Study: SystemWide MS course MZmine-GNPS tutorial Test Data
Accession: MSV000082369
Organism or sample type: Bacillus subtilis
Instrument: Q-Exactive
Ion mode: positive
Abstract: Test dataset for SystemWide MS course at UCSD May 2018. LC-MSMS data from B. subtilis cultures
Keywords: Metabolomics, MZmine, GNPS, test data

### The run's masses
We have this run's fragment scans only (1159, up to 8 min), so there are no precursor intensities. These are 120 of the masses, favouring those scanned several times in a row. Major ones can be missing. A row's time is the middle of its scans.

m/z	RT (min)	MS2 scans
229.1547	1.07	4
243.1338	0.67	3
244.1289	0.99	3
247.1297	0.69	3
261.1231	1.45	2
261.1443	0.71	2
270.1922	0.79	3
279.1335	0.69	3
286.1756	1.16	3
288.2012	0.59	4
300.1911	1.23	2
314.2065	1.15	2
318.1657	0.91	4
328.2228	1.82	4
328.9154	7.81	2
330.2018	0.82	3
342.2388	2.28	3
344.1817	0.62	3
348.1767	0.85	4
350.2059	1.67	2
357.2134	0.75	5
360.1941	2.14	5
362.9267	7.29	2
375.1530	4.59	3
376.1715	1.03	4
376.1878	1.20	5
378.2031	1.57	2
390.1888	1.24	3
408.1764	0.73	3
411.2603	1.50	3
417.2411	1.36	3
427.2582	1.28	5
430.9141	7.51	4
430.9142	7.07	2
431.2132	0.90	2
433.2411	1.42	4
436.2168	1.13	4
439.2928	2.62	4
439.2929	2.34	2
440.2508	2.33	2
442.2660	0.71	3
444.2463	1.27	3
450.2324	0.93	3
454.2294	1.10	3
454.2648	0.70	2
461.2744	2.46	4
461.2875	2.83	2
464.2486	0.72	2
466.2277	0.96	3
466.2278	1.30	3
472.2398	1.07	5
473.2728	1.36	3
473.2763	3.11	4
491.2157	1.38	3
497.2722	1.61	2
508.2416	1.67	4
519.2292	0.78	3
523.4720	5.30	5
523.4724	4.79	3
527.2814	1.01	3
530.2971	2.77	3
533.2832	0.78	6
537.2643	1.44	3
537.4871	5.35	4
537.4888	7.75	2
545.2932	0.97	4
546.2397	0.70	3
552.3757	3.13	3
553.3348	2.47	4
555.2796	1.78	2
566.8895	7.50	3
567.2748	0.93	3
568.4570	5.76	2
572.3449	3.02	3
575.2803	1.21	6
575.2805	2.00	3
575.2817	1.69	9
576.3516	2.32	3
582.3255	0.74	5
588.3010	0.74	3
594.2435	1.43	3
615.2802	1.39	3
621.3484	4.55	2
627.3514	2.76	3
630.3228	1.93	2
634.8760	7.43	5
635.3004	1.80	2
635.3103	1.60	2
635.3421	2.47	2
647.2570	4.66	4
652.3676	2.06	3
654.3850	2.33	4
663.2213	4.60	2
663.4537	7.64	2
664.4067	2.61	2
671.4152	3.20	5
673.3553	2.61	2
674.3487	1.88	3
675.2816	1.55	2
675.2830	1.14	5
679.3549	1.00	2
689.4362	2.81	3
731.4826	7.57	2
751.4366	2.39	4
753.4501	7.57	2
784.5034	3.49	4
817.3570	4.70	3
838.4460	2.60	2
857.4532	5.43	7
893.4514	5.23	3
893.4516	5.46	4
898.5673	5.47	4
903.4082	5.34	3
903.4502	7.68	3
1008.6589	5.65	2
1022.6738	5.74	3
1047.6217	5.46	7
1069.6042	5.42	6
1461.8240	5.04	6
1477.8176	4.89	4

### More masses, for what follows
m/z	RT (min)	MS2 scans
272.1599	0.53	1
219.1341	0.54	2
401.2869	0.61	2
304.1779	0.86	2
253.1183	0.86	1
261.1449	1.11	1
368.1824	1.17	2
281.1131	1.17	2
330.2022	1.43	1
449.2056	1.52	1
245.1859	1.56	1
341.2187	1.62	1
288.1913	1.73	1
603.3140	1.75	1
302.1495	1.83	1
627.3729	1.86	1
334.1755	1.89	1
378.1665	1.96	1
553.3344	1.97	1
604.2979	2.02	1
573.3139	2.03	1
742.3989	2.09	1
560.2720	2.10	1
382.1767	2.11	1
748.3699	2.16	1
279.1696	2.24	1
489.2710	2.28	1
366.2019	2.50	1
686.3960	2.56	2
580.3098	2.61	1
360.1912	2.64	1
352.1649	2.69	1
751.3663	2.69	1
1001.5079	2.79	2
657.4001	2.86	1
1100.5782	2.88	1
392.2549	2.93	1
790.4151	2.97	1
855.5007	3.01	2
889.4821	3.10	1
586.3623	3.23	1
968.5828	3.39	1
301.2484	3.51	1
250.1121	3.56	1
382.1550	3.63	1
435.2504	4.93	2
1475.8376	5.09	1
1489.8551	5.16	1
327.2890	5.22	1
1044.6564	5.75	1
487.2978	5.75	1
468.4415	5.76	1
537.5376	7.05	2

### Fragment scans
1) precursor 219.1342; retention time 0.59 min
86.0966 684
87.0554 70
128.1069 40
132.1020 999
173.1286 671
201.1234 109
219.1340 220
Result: Putatively Serylleucine (C9H18N2O4, [M+H]+): CC(C)CC(NC(=O)C(N)CO)C(=O)O Isomers are not excluded.
Assigned peaks:
86.0966 C5H12N+
87.0554 C3H7N2O+
132.1020 C6H14NO2+ (C3H5NO2 lost)
173.1286 C8H17N2O2+ (CH2O2 lost)
201.1234 C9H17N2O3+ (H2O lost)
219.1340 C9H19N2O4+ precursor

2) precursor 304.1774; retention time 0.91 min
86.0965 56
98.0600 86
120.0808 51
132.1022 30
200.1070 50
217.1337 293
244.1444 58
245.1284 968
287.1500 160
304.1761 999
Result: Likely N=C(N)NCCCC1NC(=O)C(Cc2ccccc2)NC1=O or a close isomer (C15H21N5O2, [M+H]+). (p = 0.75).
Assigned peaks:
86.0965 C5H12N+
98.0600 C5H8NO+
120.0808 C8H10N+
200.1070 C13H14NO+
217.1337 C13H17N2O+ (C2H5N3O lost)
244.1444 C14H18N3O+ (CH4N2O lost)
245.1284 C14H17N2O2+ (CH5N3 lost)
287.1500 C15H19N4O2+ (NH3 lost)
304.1761 C15H22N5O2+ precursor

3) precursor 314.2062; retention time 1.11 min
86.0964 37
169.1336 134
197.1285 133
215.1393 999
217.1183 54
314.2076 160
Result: Likely Val-Pro-Val, CC(C)C(N)C(=O)N1CCCC1C(=O)NC(C(=O)O)C(C)C or a close isomer (C15H27N3O4, [M+H]+). (p = 0.70).
Assigned peaks:
169.1336 C9H17N2O+
197.1285 C10H17N2O2+
215.1393 C10H19N2O3+ (C5H9NO lost)
217.1183 C9H17N2O4+ (C6H11N lost)
314.2076 C15H28N3O4+ precursor

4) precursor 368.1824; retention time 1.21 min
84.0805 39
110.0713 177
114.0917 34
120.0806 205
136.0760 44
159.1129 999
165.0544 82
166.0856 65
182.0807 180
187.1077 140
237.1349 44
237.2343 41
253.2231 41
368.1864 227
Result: [M+H]+ of C17H25N3O6; a weak lead is Ser-Val-Tyr, CC(C)C(NC(=O)C(N)CO)C(=O)NC(Cc1ccc(O)cc1)C(=O)O or something close to it. (p = 0.52).
Possible structures for C17H25N3O6 [M+H]+ (probability):
0.32 Ser-Val-Tyr, CC(C)C(NC(=O)C(N)CO)C(=O)NC(Cc1ccc(O)cc1)C(=O)O
0.09 Val-Ser-Tyr, CC(C)C(N)C(=O)NC(CO)C(=O)NC(Cc1ccc(O)cc1)C(=O)O
0.59 none of these
Assigned peaks:
110.0713 C5H8N3+
120.0806 C8H10N+
136.0760 C8H10NO+
159.1129 C7H15N2O2+
165.0544 C9H9O3+
166.0856 C9H12NO2+
182.0807 C9H12NO3+
187.1077 C8H15N2O3+

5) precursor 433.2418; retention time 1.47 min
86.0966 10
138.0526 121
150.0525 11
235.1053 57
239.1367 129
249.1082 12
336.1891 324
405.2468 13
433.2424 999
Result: [M+Na]+ of C20H34N4O5; a weak lead is CC(C)C(N)C(=O)NC(C(=O)N1CCCC1C(=O)N1CCCC1C(=O)O)C(C)C or something close to it. (p = 0.67).
Assigned peaks:
138.0526 C5H9NNaO2+
235.1053 C10H16N2NaO3+
239.1367 C10H20N2NaO3+
336.1891 C15H27N3NaO4+ (C5H7NO lost)
433.2424 C20H34N4NaO5+ precursor

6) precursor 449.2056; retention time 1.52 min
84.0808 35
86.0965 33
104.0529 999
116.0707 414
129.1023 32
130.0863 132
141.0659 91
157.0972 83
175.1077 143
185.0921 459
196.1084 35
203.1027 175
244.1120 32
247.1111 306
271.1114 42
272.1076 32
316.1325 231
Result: [M+H]+ of C18H32N4O7S; a weak lead is CSCCC(NC(=O)C(NC(=O)C(N)C(C)O)C(C)O)C(=O)N1CCCC1C(=O)O or something close to it. (p = 0.55).
Assigned peaks:
104.0529 C4H10NS+
116.0707 C5H10NO2+
130.0863 C6H12NO2+
141.0659 C6H9N2O2+
157.0972 C7H13N2O2+
175.1077 C7H15N2O3+
185.0921 C8H13N2O3+
203.1027 C8H15N2O4+
247.1111 C10H19N2O3S+
271.1114 C12H19N2O3S+
316.1325 C13H22N3O4S+

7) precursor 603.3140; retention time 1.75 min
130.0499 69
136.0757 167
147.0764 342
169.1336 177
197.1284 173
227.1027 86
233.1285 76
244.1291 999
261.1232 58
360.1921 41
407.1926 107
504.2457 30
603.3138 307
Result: Likely CC(C)C(N)C(=O)N1CCCC1C(=O)NC(Cc1ccc(O)cc1)C(=O)N1CCCC1C(=O)NC(CCC(N)=O)C(=O)O or a close isomer (C29H42N6O8, [M+H]+). (p = 0.78).
Assigned peaks:
130.0499 C5H8NO3+
136.0757 C8H10NO+
147.0764 C5H11N2O3+
169.1336 C9H17N2O+
197.1284 C10H17N2O2+
227.1027 C10H15N2O4+
233.1285 C13H17N2O2+
244.1291 C10H18N3O4+
261.1232 C14H17N2O3+
360.1921 C19H26N3O4+
407.1926 C19H27N4O6+
603.3138 C29H43N6O8+ precursor

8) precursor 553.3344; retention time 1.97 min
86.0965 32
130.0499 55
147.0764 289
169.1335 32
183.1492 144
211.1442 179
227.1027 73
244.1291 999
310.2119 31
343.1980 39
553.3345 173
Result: [M+H]+ of C26H44N6O7; a weak lead is CC(C)CC(N)C(=O)N1CCCC1C(=O)NC(C(=O)N1CCCC1C(=O)NC(CCC(N)=O)C(=O)O)C(C)C or something close to it. (p = 0.52).
Assigned peaks:
130.0499 C5H8NO3+
147.0764 C5H11N2O3+
183.1492 C10H19N2O+
211.1442 C11H19N2O2+
227.1027 C10H15N2O4+
244.1291 C10H18N3O4+
553.3345 C26H45N6O7+ precursor

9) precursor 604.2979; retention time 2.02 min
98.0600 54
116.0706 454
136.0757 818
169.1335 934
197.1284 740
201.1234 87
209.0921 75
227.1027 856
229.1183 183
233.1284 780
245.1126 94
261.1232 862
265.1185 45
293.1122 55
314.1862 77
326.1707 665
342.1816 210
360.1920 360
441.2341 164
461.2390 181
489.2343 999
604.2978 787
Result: Likely beta-casochemotide-1, CC(C)C(NC(=O)C1CCCN1C(=O)C(N)Cc1ccc(O)cc1)C(=O)NC(CCC(=O)O)C(=O)N1CCCC1C(=O)O or a close isomer (C29H41N5O9, [M+H]+). (p = 0.79).
Assigned peaks:
98.0600 C5H8NO+
116.0706 C5H10NO2+
136.0757 C8H10NO+
169.1335 C9H17N2O+
197.1284 C10H17N2O2+
201.1234 C9H17N2O3+
209.0921 C10H13N2O3+
227.1027 C10H15N2O4+
229.1183 C10H17N2O4+
233.1284 C13H17N2O2+
245.1126 C10H17N2O5+
261.1232 C14H17N2O3+
265.1185 C13H17N2O4+
314.1862 C18H24N3O2+
326.1707 C15H24N3O5+
342.1816 C19H24N3O3+
360.1920 C19H26N3O4+
441.2341 C20H33N4O7+
461.2390 C23H33N4O6+
489.2343 C24H33N4O7+
604.2978 C29H42N5O9+ precursor

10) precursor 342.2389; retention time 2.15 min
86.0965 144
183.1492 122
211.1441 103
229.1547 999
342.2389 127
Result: [M+H]+ of diprotin A (C17H31N3O4); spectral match. CCC(C)C(N)C(=O)N1CCCC1C(=O)NC(C(=O)O)C(C)CC A positional isomer or stereoisomer could give the same spectrum.
Assigned peaks:
86.0965 C5H12N+
183.1492 C10H19N2O+
211.1441 C11H19N2O2+
229.1547 C11H21N2O3+
342.2389 C17H32N3O4+ precursor

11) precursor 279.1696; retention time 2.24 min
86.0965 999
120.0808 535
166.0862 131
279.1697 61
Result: [M+H]+ of C15H22N2O3; a weak lead is H-Leu-Phe-OH, CC(C)CC(N)C(=O)NC(Cc1ccccc1)C(=O)O or something close to it. (p = 0.53).
Assigned peaks:
86.0965 C5H12N+
120.0808 C8H10N+
166.0862 C9H12NO2+
279.1697 C15H23N2O3+ precursor

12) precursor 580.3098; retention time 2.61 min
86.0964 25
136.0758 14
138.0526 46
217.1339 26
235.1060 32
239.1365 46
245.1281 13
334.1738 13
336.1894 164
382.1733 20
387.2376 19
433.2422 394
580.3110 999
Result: Likely CC(C)C(N)C(=O)NC(C(=O)N1CCCC1C(=O)N1CCCC1C(=O)NC(Cc1ccccc1)C(=O)O)C(C)C or a close isomer (C29H43N5O6, [M+Na]+). (p = 0.78). Likely class: Polypeptides.
Assigned peaks:
86.0964 C5H12N+
138.0526 C5H9NNaO2+
217.1339 C13H17N2O+
235.1060 C10H16N2NaO3+
239.1365 C10H20N2NaO3+
433.2422 C20H34N4NaO5+
580.3110 C29H43N5NaO6+ precursor

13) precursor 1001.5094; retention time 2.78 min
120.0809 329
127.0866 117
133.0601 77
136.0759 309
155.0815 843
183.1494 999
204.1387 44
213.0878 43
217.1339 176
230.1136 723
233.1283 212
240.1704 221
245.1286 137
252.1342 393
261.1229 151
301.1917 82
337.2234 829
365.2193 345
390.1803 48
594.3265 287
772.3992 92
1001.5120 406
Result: [M+H]+ of C50H68N10O12; a weak lead is CCC(C)C(NC(=O)C1CCCN1C(=O)CNC(=O)C1CCCN1C(=O)C(Cc1ccccc1)NC(=O)C1CCCN1C(=O)C(N)Cc1ccc(O)cc1)C(=O)N1CCCC1C(=O)NC(CC(N)=O)C(=O)O or something close to it. (p = 0.52).
Possible structures for C50H68N10O12 [M+H]+ (probability):
0.39 CCC(C)C(NC(=O)C1CCCN1C(=O)CNC(=O)C1CCCN1C(=O)C(Cc1ccccc1)NC(=O)C1CCCN1C(=O)C(N)Cc1ccc(O)cc1)C(=O)N1CCCC1C(=O)NC(CC(N)=O)C(=O)O
0.61 none of these
Assigned peaks:
120.0809 C8H10N+
127.0866 C6H11N2O+
133.0601 C4H9N2O3+
136.0759 C8H10NO+
155.0815 C7H11N2O2+
183.1494 C10H19N2O+
204.1387 C13H18NO+
217.1339 C13H17N2O+
230.1136 C9H16N3O4+
233.1283 C13H17N2O2+
240.1704 C12H22N3O2+
245.1286 C14H17N2O2+
252.1342 C12H18N3O3+
261.1229 C14H17N2O3+
301.1917 C18H25N2O2+
1001.5120 C50H69N10O12+ precursor

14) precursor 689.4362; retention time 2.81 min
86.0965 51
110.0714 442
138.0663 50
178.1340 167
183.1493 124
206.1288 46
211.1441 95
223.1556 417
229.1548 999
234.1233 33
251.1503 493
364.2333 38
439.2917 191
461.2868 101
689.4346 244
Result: [M+H]+ of C34H56N8O7; a weak lead is CC(C)CC(NC(=O)C1CCCN1C(=O)C(CC(C)C)NC(=O)C1CCCN1C(=O)C(CC(C)C)NC(=O)C(N)Cc1cnc[nH]1)C(=O)O or something close to it. (p = 0.51).
Possible structures for C34H56N8O7 [M+H]+ (probability):
0.31 CC(C)CC(NC(=O)C1CCCN1C(=O)C(CC(C)C)NC(=O)C1CCCN1C(=O)C(CC(C)C)NC(=O)C(N)Cc1cnc[nH]1)C(=O)O
0.04 CC(C)CC(N)C(=O)NC(Cc1cnc[nH]1)C(=O)NC(CC(C)C)C(=O)N1CCCC1C(=O)NC(CC(C)C)C(=O)N1CCCC1C(=O)O
0.65 none of these
Assigned peaks:
86.0965 C5H12N+
110.0714 C5H8N3+
138.0663 C6H8N3O+
178.1340 C10H16N3+
183.1493 C10H19N2O+
206.1288 C11H16N3O+
211.1441 C11H19N2O2+
223.1556 C11H19N4O+
229.1548 C11H21N2O3+
461.2868 C23H37N6O4+
689.4346 C34H57N8O7+ precursor

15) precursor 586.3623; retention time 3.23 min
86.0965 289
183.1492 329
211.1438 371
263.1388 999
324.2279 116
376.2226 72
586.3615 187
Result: [M+H]+ of C31H47N5O6; a weak lead is CC(C)CC(N)C(=O)N1CCCC1C(=O)NC(CC(C)C)C(=O)N1CCCC1C(=O)NC(Cc1ccccc1)C(=O)O or something close to it. (p = 0.52).
Possible structures for C31H47N5O6 [M+H]+ (probability):
0.34 CC(C)CC(N)C(=O)N1CCCC1C(=O)NC(CC(C)C)C(=O)N1CCCC1C(=O)NC(Cc1ccccc1)C(=O)O
0.66 none of these
Assigned peaks:
86.0965 C5H12N+
183.1492 C10H19N2O+
211.1438 C11H19N2O2+
263.1388 C14H19N2O3+
324.2279 C17H30N3O3+
376.2226 C20H30N3O4+
586.3615 C31H48N5O6+ precursor

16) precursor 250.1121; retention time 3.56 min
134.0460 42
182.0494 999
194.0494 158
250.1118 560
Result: Tentatively N-(3-methylbut-2-enyl)-2-methylsulfanyl-7H-purin-6-amine, CSc1nc(NCC=C(C)C)c2[nH]cnc2n1 (C11H15N5S, [M+H]+). (p = 0.61).
Possible structures for C11H15N5S [M+H]+ (probability):
0.61 N-(3-methylbut-2-enyl)-2-methylsulfanyl-7H-purin-6-amine, CSc1nc(NCC=C(C)C)c2[nH]cnc2n1
0.39 none of these
Assigned peaks:
134.0460 C5H4N5+
182.0494 C6H8N5S+ (C5H8 lost)
194.0494 C7H8N5S+ (C4H8 lost)
250.1118 C11H16N5S+ precursor

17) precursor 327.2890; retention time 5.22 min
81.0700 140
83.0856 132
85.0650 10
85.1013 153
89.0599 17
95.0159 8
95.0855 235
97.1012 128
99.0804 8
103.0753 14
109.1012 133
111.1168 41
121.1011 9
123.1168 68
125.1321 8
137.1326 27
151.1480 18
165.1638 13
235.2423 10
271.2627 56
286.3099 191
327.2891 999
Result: Probably MG 17:0, C20H40O4, as [M+H-H2O]+. (p = 0.80).
Assigned peaks:
81.0700 C6H9+
83.0856 C6H11+
85.0650 C5H9O+
85.1013 C6H13+
95.0855 C7H11+
97.1012 C7H13+
103.0753 C5H11O2+
109.1012 C8H13+
111.1168 C8H15+
123.1168 C9H15+
137.1326 C10H17+
151.1480 C11H19+
165.1638 C12H21+
235.2423 C17H31+ (C3H8O3 lost)
271.2627 C17H35O2+ (C3H4O lost)
327.2891 C20H39O3+ precursor

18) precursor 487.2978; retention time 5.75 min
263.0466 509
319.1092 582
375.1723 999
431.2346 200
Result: Tentatively CC(C)(C)c1cc2c(c(C(C)(C)C)c1)OP(=O)(O)Oc1c(cc(C(C)(C)C)cc1C(C)(C)C)C2 (C29H43O4P, [M+H]+). (p = 0.54). Likely class: Organic phosphoric acids and derivatives.
Possible structures for C29H43O4P [M+H]+ (probability):
0.54 CC(C)(C)c1cc2c(c(C(C)(C)C)c1)OP(=O)(O)Oc1c(cc(C(C)(C)C)cc1C(C)(C)C)C2
0.04 CC(C)(C)c1ccc2c(C(C)(C)C)c1Cc1c(C(C)(C)C)ccc(c1C(C)(C)C)OP(=O)(O)O2
0.04 COP1(=O)Oc2c(cc(C(C)(C)C)cc2C(C)(C)C)-c2cc(C(C)(C)C)cc(C(C)(C)C)c2O1
0.04 CC(C)(C)c1cc2c(c(C(C)(C)C)c1)Cc1c(cc(C(C)(C)C)cc1C(C)(C)C)OP(=O)(O)O2
0.34 none of these
Assigned peaks:
263.0466 C13H12O4P+
319.1092 C17H20O4P+
375.1723 C21H28O4P+
431.2346 C25H36O4P+ (C4H8 lost)

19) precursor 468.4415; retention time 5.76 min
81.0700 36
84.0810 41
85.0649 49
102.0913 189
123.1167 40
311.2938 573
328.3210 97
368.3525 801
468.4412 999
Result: Likely CCCCCCCCCCCCCCCCCC(=O)OCCN1C(C)(C)CC(O)CC1(C)C or a close isomer (C29H57NO3, [M+H]+). (p = 0.71).
Assigned peaks:
81.0700 C6H9+
84.0810 C5H10N+
85.0649 C5H9O+
102.0913 C5H12NO+
123.1167 C9H15+
311.2938 C20H39O2+
328.3210 C20H42NO2+
368.3525 C23H46NO2+
468.4412 C29H58NO3+ precursor

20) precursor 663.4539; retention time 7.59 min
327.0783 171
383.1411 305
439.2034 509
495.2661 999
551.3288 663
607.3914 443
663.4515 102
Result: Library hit: Tris(2,4-di-tert-butylphenyl)phosphate; C42H63O4P; [M+H]+; CC(C)(C)c1cc(C(C)(C)C)ccc1OP(=O)(Oc1ccc(C(C)(C)C)cc1C(C)(C)C)Oc1ccc(C(C)(C)C)cc1C(C)(C)C. No standard was run, so an isomer is possible.
Assigned peaks:
383.1411 C22H24O4P+
439.2034 C26H32O4P+
495.2661 C30H40O4P+
551.3288 C34H48O4P+
607.3914 C38H56O4P+ (C4H8 lost)
663.4515 C42H64O4P+ precursor

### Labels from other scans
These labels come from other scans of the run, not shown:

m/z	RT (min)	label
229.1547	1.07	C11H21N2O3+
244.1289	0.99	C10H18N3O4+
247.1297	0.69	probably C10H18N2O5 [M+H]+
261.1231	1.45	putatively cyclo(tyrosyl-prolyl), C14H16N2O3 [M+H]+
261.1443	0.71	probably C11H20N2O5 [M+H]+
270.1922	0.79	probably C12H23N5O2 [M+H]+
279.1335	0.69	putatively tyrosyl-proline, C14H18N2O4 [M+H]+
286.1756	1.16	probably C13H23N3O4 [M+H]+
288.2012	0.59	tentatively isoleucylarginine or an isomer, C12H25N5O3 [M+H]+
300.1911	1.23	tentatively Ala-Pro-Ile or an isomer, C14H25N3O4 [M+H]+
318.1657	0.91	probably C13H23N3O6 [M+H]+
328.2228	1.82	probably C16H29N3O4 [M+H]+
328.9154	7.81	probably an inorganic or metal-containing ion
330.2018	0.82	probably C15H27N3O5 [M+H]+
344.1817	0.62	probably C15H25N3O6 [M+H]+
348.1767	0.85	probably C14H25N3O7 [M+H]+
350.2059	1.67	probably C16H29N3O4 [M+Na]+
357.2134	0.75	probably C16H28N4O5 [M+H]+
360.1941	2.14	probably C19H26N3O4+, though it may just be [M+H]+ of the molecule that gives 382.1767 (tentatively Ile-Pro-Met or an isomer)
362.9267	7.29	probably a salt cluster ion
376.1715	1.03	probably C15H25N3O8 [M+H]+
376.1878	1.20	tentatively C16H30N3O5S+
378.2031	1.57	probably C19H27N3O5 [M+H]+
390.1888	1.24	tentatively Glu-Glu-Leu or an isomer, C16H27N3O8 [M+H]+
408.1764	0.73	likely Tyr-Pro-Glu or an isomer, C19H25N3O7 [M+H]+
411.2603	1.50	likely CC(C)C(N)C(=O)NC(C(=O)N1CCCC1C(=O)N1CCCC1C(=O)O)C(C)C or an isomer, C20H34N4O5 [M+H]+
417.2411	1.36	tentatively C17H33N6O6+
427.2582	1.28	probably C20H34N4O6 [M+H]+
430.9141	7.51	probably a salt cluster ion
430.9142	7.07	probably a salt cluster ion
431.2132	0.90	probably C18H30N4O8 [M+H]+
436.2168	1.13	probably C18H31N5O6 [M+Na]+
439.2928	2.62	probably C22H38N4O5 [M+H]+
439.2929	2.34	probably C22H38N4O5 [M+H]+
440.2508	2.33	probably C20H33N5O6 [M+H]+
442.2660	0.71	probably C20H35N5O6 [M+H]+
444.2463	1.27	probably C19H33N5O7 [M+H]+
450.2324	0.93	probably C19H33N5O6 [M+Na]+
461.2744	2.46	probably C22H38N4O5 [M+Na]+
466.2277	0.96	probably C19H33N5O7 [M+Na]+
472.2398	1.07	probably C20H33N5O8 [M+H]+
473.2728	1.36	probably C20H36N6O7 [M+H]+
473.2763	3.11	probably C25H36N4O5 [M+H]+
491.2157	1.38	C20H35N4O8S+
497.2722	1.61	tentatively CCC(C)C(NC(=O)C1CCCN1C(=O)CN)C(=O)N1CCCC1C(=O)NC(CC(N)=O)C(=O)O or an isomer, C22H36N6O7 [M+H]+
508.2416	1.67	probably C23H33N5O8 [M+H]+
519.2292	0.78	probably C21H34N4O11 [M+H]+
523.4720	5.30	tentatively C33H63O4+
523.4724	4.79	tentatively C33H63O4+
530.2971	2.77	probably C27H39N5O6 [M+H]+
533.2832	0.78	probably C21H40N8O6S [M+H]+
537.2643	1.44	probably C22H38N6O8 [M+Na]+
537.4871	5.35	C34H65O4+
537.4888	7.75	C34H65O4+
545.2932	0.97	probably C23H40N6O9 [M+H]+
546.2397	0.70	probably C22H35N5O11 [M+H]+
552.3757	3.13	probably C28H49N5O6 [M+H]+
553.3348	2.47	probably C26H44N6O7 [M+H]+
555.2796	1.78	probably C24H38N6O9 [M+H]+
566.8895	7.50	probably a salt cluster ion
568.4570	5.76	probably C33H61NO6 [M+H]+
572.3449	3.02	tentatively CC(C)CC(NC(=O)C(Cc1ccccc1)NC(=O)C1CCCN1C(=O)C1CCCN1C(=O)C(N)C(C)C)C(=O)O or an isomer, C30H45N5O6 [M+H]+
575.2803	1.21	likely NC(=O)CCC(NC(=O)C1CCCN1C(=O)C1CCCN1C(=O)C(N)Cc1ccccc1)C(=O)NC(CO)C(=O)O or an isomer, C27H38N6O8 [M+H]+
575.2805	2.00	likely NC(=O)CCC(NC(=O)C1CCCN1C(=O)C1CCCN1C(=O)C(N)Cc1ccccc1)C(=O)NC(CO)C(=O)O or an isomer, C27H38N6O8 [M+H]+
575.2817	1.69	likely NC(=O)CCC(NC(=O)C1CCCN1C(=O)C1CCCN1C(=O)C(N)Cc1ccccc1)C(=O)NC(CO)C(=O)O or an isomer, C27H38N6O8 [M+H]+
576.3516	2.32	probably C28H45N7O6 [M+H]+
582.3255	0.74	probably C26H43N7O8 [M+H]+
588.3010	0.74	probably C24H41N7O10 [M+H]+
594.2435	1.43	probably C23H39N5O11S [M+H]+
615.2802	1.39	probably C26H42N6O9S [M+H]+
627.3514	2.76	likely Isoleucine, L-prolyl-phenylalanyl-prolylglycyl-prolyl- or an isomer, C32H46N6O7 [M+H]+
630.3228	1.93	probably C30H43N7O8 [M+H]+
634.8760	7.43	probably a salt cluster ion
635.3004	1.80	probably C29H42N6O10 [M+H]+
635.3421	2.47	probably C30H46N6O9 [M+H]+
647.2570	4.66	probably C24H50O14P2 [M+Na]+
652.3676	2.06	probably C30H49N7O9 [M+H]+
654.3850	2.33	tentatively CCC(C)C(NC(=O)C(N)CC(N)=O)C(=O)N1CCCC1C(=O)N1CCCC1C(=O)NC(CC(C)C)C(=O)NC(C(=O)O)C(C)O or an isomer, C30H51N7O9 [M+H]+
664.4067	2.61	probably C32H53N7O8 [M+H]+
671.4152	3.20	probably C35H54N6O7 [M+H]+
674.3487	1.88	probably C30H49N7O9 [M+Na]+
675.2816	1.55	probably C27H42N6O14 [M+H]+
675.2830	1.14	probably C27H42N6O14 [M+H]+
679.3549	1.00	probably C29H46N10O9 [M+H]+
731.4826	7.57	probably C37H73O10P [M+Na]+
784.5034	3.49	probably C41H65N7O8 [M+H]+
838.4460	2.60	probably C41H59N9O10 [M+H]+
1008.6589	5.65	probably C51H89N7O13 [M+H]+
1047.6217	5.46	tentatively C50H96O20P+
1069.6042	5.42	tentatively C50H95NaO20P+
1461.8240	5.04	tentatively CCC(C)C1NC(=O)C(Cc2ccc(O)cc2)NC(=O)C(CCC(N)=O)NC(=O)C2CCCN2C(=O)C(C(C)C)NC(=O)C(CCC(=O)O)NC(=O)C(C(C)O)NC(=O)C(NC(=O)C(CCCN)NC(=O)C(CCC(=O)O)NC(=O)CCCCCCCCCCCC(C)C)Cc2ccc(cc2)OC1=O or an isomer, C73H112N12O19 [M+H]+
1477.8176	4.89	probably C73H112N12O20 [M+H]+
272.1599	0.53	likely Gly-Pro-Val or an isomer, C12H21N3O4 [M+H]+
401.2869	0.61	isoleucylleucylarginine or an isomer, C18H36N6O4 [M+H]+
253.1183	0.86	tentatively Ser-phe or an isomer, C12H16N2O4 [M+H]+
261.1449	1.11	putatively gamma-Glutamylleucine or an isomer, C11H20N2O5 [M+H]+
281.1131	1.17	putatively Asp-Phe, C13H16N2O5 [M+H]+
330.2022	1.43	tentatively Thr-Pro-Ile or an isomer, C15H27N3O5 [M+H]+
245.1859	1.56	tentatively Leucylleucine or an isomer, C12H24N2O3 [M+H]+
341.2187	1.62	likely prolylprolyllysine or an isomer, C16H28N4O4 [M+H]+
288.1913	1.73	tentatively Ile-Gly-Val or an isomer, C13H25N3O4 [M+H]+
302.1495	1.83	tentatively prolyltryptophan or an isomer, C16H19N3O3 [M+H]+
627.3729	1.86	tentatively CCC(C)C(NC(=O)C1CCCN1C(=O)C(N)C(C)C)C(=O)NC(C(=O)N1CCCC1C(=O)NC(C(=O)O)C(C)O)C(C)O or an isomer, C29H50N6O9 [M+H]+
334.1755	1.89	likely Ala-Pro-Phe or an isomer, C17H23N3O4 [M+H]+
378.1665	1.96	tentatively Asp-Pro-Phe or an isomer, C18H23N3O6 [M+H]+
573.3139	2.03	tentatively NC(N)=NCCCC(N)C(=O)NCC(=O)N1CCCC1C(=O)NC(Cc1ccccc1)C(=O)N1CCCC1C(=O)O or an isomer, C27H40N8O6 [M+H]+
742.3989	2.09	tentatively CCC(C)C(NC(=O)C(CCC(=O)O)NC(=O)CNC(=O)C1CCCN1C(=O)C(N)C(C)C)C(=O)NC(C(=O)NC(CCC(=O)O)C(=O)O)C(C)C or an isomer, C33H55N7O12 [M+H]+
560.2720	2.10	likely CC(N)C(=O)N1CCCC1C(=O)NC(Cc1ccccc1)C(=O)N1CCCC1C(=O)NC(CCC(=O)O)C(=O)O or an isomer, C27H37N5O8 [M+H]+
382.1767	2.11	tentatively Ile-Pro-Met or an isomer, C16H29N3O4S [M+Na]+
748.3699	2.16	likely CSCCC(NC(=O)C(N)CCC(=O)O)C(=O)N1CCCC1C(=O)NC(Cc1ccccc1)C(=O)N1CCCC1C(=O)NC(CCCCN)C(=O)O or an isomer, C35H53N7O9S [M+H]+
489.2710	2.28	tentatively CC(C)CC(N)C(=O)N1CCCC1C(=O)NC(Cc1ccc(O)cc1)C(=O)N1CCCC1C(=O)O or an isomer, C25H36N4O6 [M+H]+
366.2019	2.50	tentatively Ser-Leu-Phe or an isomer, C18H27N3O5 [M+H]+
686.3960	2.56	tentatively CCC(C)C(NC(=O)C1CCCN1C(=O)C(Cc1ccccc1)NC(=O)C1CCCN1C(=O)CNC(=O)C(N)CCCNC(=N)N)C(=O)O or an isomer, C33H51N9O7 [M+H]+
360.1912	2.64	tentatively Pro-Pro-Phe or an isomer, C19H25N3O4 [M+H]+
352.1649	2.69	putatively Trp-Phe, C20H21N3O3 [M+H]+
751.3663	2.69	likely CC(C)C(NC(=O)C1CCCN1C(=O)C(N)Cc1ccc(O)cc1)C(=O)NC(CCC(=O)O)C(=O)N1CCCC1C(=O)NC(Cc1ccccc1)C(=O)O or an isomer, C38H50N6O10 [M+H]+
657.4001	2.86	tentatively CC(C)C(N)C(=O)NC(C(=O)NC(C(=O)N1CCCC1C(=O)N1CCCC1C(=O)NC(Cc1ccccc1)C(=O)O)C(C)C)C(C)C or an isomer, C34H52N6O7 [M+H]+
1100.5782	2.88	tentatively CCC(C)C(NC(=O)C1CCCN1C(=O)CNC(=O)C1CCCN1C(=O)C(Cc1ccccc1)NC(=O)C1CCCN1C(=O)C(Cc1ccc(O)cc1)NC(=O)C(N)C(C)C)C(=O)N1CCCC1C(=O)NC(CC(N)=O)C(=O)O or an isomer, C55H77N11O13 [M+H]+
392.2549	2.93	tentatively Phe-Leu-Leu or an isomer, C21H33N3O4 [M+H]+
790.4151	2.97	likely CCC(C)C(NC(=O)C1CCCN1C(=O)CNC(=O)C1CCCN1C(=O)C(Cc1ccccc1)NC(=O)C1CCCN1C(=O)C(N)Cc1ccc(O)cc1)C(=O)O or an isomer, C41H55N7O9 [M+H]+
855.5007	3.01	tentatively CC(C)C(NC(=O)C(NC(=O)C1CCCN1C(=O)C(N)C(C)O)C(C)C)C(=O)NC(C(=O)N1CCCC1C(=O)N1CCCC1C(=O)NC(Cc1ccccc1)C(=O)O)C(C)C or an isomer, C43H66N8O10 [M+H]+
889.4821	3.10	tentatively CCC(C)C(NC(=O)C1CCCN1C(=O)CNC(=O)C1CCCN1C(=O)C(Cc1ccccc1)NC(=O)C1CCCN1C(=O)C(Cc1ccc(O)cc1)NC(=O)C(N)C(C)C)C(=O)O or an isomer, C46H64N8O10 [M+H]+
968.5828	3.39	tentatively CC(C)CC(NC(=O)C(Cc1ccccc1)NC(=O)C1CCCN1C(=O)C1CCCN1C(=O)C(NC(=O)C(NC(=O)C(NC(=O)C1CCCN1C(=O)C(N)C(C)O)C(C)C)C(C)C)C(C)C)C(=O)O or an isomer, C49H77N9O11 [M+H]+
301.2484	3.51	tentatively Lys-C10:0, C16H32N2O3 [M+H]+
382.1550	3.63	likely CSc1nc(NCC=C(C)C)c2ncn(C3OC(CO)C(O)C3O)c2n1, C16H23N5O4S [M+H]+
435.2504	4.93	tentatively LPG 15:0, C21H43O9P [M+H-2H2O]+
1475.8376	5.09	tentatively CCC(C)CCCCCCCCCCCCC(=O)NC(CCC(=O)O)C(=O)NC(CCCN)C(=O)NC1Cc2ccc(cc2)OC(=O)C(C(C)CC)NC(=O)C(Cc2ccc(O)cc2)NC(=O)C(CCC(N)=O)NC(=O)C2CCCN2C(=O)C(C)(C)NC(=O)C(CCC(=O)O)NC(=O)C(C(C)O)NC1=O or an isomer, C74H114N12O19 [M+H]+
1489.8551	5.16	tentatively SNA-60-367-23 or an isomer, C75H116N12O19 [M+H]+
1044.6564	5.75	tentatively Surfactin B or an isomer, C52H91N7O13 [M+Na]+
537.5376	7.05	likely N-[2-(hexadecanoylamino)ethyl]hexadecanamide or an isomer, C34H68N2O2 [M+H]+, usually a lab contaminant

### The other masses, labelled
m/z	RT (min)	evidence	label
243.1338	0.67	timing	probably [M+H-H2O]+ of the molecule that gives 261.1443 (C11H20N2O5)
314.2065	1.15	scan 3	likely Val-Pro-Val or an isomer, C15H27N3O4 [M+H]+
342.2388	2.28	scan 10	putatively diprotin A or an isomer, C17H31N3O4 [M+H]+
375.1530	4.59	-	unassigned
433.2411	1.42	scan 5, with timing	probably [M+Na]+ of the molecule that gives 411.2603 (C20H34N4O5)
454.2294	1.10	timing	probably [M+H-H2O]+ of the molecule that gives 472.2398 (C20H33N5O8)
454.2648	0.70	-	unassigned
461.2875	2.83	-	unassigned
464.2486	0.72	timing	probably [M+Na]+ of the molecule that gives 442.2660 (C20H35N5O6)
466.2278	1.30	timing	probably [M+Na]+ of the molecule that gives 444.2463 (C19H33N5O7)
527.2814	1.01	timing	probably [M+H-H2O]+ of the molecule that gives 545.2932 (C23H40N6O9)
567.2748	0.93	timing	probably [M+Na]+ of the molecule that gives 545.2932 (C23H40N6O9)
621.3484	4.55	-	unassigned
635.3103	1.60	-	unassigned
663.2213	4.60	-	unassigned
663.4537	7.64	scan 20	putatively Tris(2,4-di-tert-butylphenyl)phosphate, C42H63O4P [M+H]+, usually a lab contaminant
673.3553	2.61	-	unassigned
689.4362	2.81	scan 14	tentatively CC(C)CC(NC(=O)C1CCCN1C(=O)C(CC(C)C)NC(=O)C1CCCN1C(=O)C(CC(C)C)NC(=O)C(N)Cc1cnc[nH]1)C(=O)O or an isomer, C34H56N8O7 [M+H]+
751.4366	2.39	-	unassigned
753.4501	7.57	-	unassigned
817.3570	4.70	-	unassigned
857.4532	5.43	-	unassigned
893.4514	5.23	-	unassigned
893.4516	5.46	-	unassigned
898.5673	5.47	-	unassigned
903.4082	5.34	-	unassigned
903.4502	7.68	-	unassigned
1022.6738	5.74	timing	probably [M+H]+ of the molecule that gives 1044.6564 (tentatively Surfactin B or an isomer)
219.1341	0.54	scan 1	putatively Serylleucine or an isomer, C9H18N2O4 [M+H]+
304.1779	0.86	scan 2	likely N=C(N)NCCCC1NC(=O)C(Cc2ccccc2)NC1=O or an isomer, C15H21N5O2 [M+H]+
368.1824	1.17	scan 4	tentatively Ser-Val-Tyr or an isomer, C17H25N3O6 [M+H]+
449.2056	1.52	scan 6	tentatively CSCCC(NC(=O)C(NC(=O)C(N)C(C)O)C(C)O)C(=O)N1CCCC1C(=O)O or an isomer, C18H32N4O7S [M+H]+
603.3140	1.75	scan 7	likely CC(C)C(N)C(=O)N1CCCC1C(=O)NC(Cc1ccc(O)cc1)C(=O)N1CCCC1C(=O)NC(CCC(N)=O)C(=O)O or an isomer, C29H42N6O8 [M+H]+
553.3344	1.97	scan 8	tentatively CC(C)CC(N)C(=O)N1CCCC1C(=O)NC(C(=O)N1CCCC1C(=O)NC(CCC(N)=O)C(=O)O)C(C)C or an isomer, C26H44N6O7 [M+H]+
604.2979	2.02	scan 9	likely beta-casochemotide-1 or an isomer, C29H41N5O9 [M+H]+
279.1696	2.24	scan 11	tentatively H-Leu-Phe-OH or an isomer, C15H22N2O3 [M+H]+
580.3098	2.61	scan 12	likely CC(C)C(N)C(=O)NC(C(=O)N1CCCC1C(=O)N1CCCC1C(=O)NC(Cc1ccccc1)C(=O)O)C(C)C or an isomer, C29H43N5O6 [M+Na]+
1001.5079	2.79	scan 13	tentatively CCC(C)C(NC(=O)C1CCCN1C(=O)CNC(=O)C1CCCN1C(=O)C(Cc1ccccc1)NC(=O)C1CCCN1C(=O)C(N)Cc1ccc(O)cc1)C(=O)N1CCCC1C(=O)NC(CC(N)=O)C(=O)O or an isomer, C50H68N10O12 [M+H]+
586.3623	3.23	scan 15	tentatively CC(C)CC(N)C(=O)N1CCCC1C(=O)NC(CC(C)C)C(=O)N1CCCC1C(=O)NC(Cc1ccccc1)C(=O)O or an isomer, C31H47N5O6 [M+H]+
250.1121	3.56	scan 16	tentatively N-(3-methylbut-2-enyl)-2-methylsulfanyl-7H-purin-6-amine, C11H15N5S [M+H]+
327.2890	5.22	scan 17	likely MG 17:0, C20H40O4 [M+H-H2O]+
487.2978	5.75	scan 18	tentatively CC(C)(C)c1cc2c(c(C(C)(C)C)c1)OP(=O)(O)Oc1c(cc(C(C)(C)C)cc1C(C)(C)C)C2, C29H43O4P [M+H]+, usually a lab contaminant
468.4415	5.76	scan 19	likely CCCCCCCCCCCCCCCCCC(=O)OCCN1C(C)(C)CC(O)CC1(C)C or an isomer, C29H57NO3 [M+H]+, usually a lab contaminant

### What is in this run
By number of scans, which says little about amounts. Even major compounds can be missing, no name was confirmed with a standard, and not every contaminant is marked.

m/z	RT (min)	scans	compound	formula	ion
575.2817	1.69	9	likely NC(=O)CCC(NC(=O)C1CCCN1C(=O)C1CCCN1C(=O)C(N)Cc1ccccc1)C(=O)NC(CO)C(=O)O or an isomer	C27H38N6O8	[M+H]+
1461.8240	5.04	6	tentatively CCC(C)C1NC(=O)C(Cc2ccc(O)cc2)NC(=O)C(CCC(N)=O)NC(=O)C2CCCN2C(=O)C(C(C)C)NC(=O)C(CCC(=O)O)NC(=O)C(C(C)O)NC(=O)C(NC(=O)C(CCCN)NC(=O)C(CCC(=O)O)NC(=O)CCCCCCCCCCCC(C)C)Cc2ccc(cc2)OC1=O or an isomer	C73H112N12O19	[M+H]+
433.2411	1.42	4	likely CC(C)C(N)C(=O)NC(C(=O)N1CCCC1C(=O)N1CCCC1C(=O)O)C(C)C or an isomer	C20H34N4O5	probably [M+Na]+
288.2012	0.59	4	tentatively isoleucylarginine or an isomer	C12H25N5O3	[M+H]+
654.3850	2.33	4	tentatively CCC(C)C(NC(=O)C(N)CC(N)=O)C(=O)N1CCCC1C(=O)N1CCCC1C(=O)NC(CC(C)C)C(=O)NC(C(=O)O)C(C)O or an isomer	C30H51N7O9	[M+H]+
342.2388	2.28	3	putatively diprotin A or an isomer	C17H31N3O4	[M+H]+
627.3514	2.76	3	likely Isoleucine, L-prolyl-phenylalanyl-prolylglycyl-prolyl- or an isomer	C32H46N6O7	[M+H]+
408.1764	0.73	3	likely Tyr-Pro-Glu or an isomer	C19H25N3O7	[M+H]+
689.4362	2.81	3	tentatively CC(C)CC(NC(=O)C1CCCN1C(=O)C(CC(C)C)NC(=O)C1CCCN1C(=O)C(CC(C)C)NC(=O)C(N)Cc1cnc[nH]1)C(=O)O or an isomer	C34H56N8O7	[M+H]+
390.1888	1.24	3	tentatively Glu-Glu-Leu or an isomer	C16H27N3O8	[M+H]+
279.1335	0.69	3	putatively tyrosyl-proline	C14H18N2O4	[M+H]+
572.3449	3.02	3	tentatively CC(C)CC(NC(=O)C(Cc1ccccc1)NC(=O)C1CCCN1C(=O)C1CCCN1C(=O)C(N)C(C)C)C(=O)O or an isomer	C30H45N5O6	[M+H]+
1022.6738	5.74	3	tentatively Surfactin B or an isomer	C52H91N7O13	probably [M+H]+
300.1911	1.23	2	tentatively Ala-Pro-Ile or an isomer	C14H25N3O4	[M+H]+
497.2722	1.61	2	tentatively CCC(C)C(NC(=O)C1CCCN1C(=O)CN)C(=O)N1CCCC1C(=O)NC(CC(N)=O)C(=O)O or an isomer	C22H36N6O7	[M+H]+
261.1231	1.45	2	putatively cyclo(tyrosyl-prolyl)	C14H16N2O3	[M+H]+
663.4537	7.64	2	putatively Tris(2,4-di-tert-butylphenyl)phosphate, usually a lab contaminant	C42H63O4P	[M+H]+
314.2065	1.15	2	likely Val-Pro-Val or an isomer	C15H27N3O4	[M+H]+
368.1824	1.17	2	tentatively Ser-Val-Tyr or an isomer	C17H25N3O6	[M+H]+
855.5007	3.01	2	tentatively CC(C)C(NC(=O)C(NC(=O)C1CCCN1C(=O)C(N)C(C)O)C(C)C)C(=O)NC(C(=O)N1CCCC1C(=O)N1CCCC1C(=O)NC(Cc1ccccc1)C(=O)O)C(C)C or an isomer	C43H66N8O10	[M+H]+
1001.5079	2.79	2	tentatively CCC(C)C(NC(=O)C1CCCN1C(=O)CNC(=O)C1CCCN1C(=O)C(Cc1ccccc1)NC(=O)C1CCCN1C(=O)C(N)Cc1ccc(O)cc1)C(=O)N1CCCC1C(=O)NC(CC(N)=O)C(=O)O or an isomer	C50H68N10O12	[M+H]+
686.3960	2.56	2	tentatively CCC(C)C(NC(=O)C1CCCN1C(=O)C(Cc1ccccc1)NC(=O)C1CCCN1C(=O)CNC(=O)C(N)CCCNC(=N)N)C(=O)O or an isomer	C33H51N9O7	[M+H]+
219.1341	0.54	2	putatively Serylleucine or an isomer	C9H18N2O4	[M+H]+
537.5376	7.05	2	likely N-[2-(hexadecanoylamino)ethyl]hexadecanamide or an isomer, usually a lab contaminant	C34H68N2O2	[M+H]+
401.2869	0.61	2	isoleucylleucylarginine or an isomer	C18H36N6O4	[M+H]+
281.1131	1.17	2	putatively Asp-Phe	C13H16N2O5	[M+H]+
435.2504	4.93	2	tentatively LPG 15:0	C21H43O9P	[M+H-2H2O]+
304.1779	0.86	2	likely N=C(N)NCCCC1NC(=O)C(Cc2ccccc2)NC1=O or an isomer	C15H21N5O2	[M+H]+
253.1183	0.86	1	tentatively Ser-phe or an isomer	C12H16N2O4	[M+H]+
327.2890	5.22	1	likely MG 17:0	C20H40O4	[M+H-H2O]+
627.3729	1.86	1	tentatively CCC(C)C(NC(=O)C1CCCN1C(=O)C(N)C(C)C)C(=O)NC(C(=O)N1CCCC1C(=O)NC(C(=O)O)C(C)O)C(C)O or an isomer	C29H50N6O9	[M+H]+
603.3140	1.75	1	likely CC(C)C(N)C(=O)N1CCCC1C(=O)NC(Cc1ccc(O)cc1)C(=O)N1CCCC1C(=O)NC(CCC(N)=O)C(=O)O or an isomer	C29H42N6O8	[M+H]+
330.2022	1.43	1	tentatively Thr-Pro-Ile or an isomer	C15H27N3O5	[M+H]+
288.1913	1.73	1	tentatively Ile-Gly-Val or an isomer	C13H25N3O4	[M+H]+
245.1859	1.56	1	tentatively Leucylleucine or an isomer	C12H24N2O3	[M+H]+
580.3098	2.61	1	likely CC(C)C(N)C(=O)NC(C(=O)N1CCCC1C(=O)N1CCCC1C(=O)NC(Cc1ccccc1)C(=O)O)C(C)C or an isomer	C29H43N5O6	[M+Na]+
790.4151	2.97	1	likely CCC(C)C(NC(=O)C1CCCN1C(=O)CNC(=O)C1CCCN1C(=O)C(Cc1ccccc1)NC(=O)C1CCCN1C(=O)C(N)Cc1ccc(O)cc1)C(=O)O or an isomer	C41H55N7O9	[M+H]+
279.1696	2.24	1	tentatively H-Leu-Phe-OH or an isomer	C15H22N2O3	[M+H]+
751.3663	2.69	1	likely CC(C)C(NC(=O)C1CCCN1C(=O)C(N)Cc1ccc(O)cc1)C(=O)NC(CCC(=O)O)C(=O)N1CCCC1C(=O)NC(Cc1ccccc1)C(=O)O or an isomer	C38H50N6O10	[M+H]+
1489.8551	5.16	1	tentatively SNA-60-367-23 or an isomer	C75H116N12O19	[M+H]+
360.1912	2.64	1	tentatively Pro-Pro-Phe or an isomer	C19H25N3O4	[M+H]+
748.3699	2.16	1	likely CSCCC(NC(=O)C(N)CCC(=O)O)C(=O)N1CCCC1C(=O)NC(Cc1ccccc1)C(=O)N1CCCC1C(=O)NC(CCCCN)C(=O)O or an isomer	C35H53N7O9S	[M+H]+
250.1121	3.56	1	tentatively N-(3-methylbut-2-enyl)-2-methylsulfanyl-7H-purin-6-amine	C11H15N5S	[M+H]+
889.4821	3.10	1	tentatively CCC(C)C(NC(=O)C1CCCN1C(=O)CNC(=O)C1CCCN1C(=O)C(Cc1ccccc1)NC(=O)C1CCCN1C(=O)C(Cc1ccc(O)cc1)NC(=O)C(N)C(C)C)C(=O)O or an isomer	C46H64N8O10	[M+H]+
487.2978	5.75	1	tentatively CC(C)(C)c1cc2c(c(C(C)(C)C)c1)OP(=O)(O)Oc1c(cc(C(C)(C)C)cc1C(C)(C)C)C2, usually a lab contaminant	C29H43O4P	[M+H]+
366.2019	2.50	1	tentatively Ser-Leu-Phe or an isomer	C18H27N3O5	[M+H]+
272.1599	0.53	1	likely Gly-Pro-Val or an isomer	C12H21N3O4	[M+H]+
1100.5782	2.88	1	tentatively CCC(C)C(NC(=O)C1CCCN1C(=O)CNC(=O)C1CCCN1C(=O)C(Cc1ccccc1)NC(=O)C1CCCN1C(=O)C(Cc1ccc(O)cc1)NC(=O)C(N)C(C)C)C(=O)N1CCCC1C(=O)NC(CC(N)=O)C(=O)O or an isomer	C55H77N11O13	[M+H]+
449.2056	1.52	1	tentatively CSCCC(NC(=O)C(NC(=O)C(N)C(C)O)C(C)O)C(=O)N1CCCC1C(=O)O or an isomer	C18H32N4O7S	[M+H]+
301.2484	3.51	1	tentatively Lys-C10:0	C16H32N2O3	[M+H]+
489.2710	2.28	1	tentatively CC(C)CC(N)C(=O)N1CCCC1C(=O)NC(Cc1ccc(O)cc1)C(=O)N1CCCC1C(=O)O or an isomer	C25H36N4O6	[M+H]+
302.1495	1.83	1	tentatively prolyltryptophan or an isomer	C16H19N3O3	[M+H]+
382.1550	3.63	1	likely CSc1nc(NCC=C(C)C)c2ncn(C3OC(CO)C(O)C3O)c2n1	C16H23N5O4S	[M+H]+
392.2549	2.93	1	tentatively Phe-Leu-Leu or an isomer	C21H33N3O4	[M+H]+
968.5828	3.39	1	tentatively CC(C)CC(NC(=O)C(Cc1ccccc1)NC(=O)C1CCCN1C(=O)C1CCCN1C(=O)C(NC(=O)C(NC(=O)C(NC(=O)C1CCCN1C(=O)C(N)C(C)O)C(C)C)C(C)C)C(C)C)C(=O)O or an isomer	C49H77N9O11	[M+H]+
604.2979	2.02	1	likely beta-casochemotide-1 or an isomer	C29H41N5O9	[M+H]+
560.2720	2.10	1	likely CC(N)C(=O)N1CCCC1C(=O)NC(Cc1ccccc1)C(=O)N1CCCC1C(=O)NC(CCC(=O)O)C(=O)O or an isomer	C27H37N5O8	[M+H]+
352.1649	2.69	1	putatively Trp-Phe	C20H21N3O3	[M+H]+
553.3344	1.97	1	tentatively CC(C)CC(N)C(=O)N1CCCC1C(=O)NC(C(=O)N1CCCC1C(=O)NC(CCC(N)=O)C(=O)O)C(C)C or an isomer	C26H44N6O7	[M+H]+
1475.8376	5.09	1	tentatively CCC(C)CCCCCCCCCCCCC(=O)NC(CCC(=O)O)C(=O)NC(CCCN)C(=O)NC1Cc2ccc(cc2)OC(=O)C(C(C)CC)NC(=O)C(Cc2ccc(O)cc2)NC(=O)C(CCC(N)=O)NC(=O)C2CCCN2C(=O)C(C)(C)NC(=O)C(CCC(=O)O)NC(=O)C(C(C)O)NC1=O or an isomer	C74H114N12O19	[M+H]+
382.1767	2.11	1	tentatively Ile-Pro-Met or an isomer	C16H29N3O4S	[M+Na]+
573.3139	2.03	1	tentatively NC(N)=NCCCC(N)C(=O)NCC(=O)N1CCCC1C(=O)NC(Cc1ccccc1)C(=O)N1CCCC1C(=O)O or an isomer	C27H40N8O6	[M+H]+
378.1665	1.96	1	tentatively Asp-Pro-Phe or an isomer	C18H23N3O6	[M+H]+
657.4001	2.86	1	tentatively CC(C)C(N)C(=O)NC(C(=O)NC(C(=O)N1CCCC1C(=O)N1CCCC1C(=O)NC(Cc1ccccc1)C(=O)O)C(C)C)C(C)C or an isomer	C34H52N6O7	[M+H]+
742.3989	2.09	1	tentatively CCC(C)C(NC(=O)C(CCC(=O)O)NC(=O)CNC(=O)C1CCCN1C(=O)C(N)C(C)C)C(=O)NC(C(=O)NC(CCC(=O)O)C(=O)O)C(C)C or an isomer	C33H55N7O12	[M+H]+
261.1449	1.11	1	putatively gamma-Glutamylleucine or an isomer	C11H20N2O5	[M+H]+
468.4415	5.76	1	likely CCCCCCCCCCCCCCCCCC(=O)OCCN1C(C)(C)CC(O)CC1(C)C or an isomer, usually a lab contaminant	C29H57NO3	[M+H]+
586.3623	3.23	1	tentatively CC(C)CC(N)C(=O)N1CCCC1C(=O)NC(CC(C)C)C(=O)N1CCCC1C(=O)NC(Cc1ccccc1)C(=O)O or an isomer	C31H47N5O6	[M+H]+
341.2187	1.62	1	likely prolylprolyllysine or an isomer	C16H28N4O4	[M+H]+
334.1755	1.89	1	likely Ala-Pro-Phe or an isomer	C17H23N3O4	[M+H]+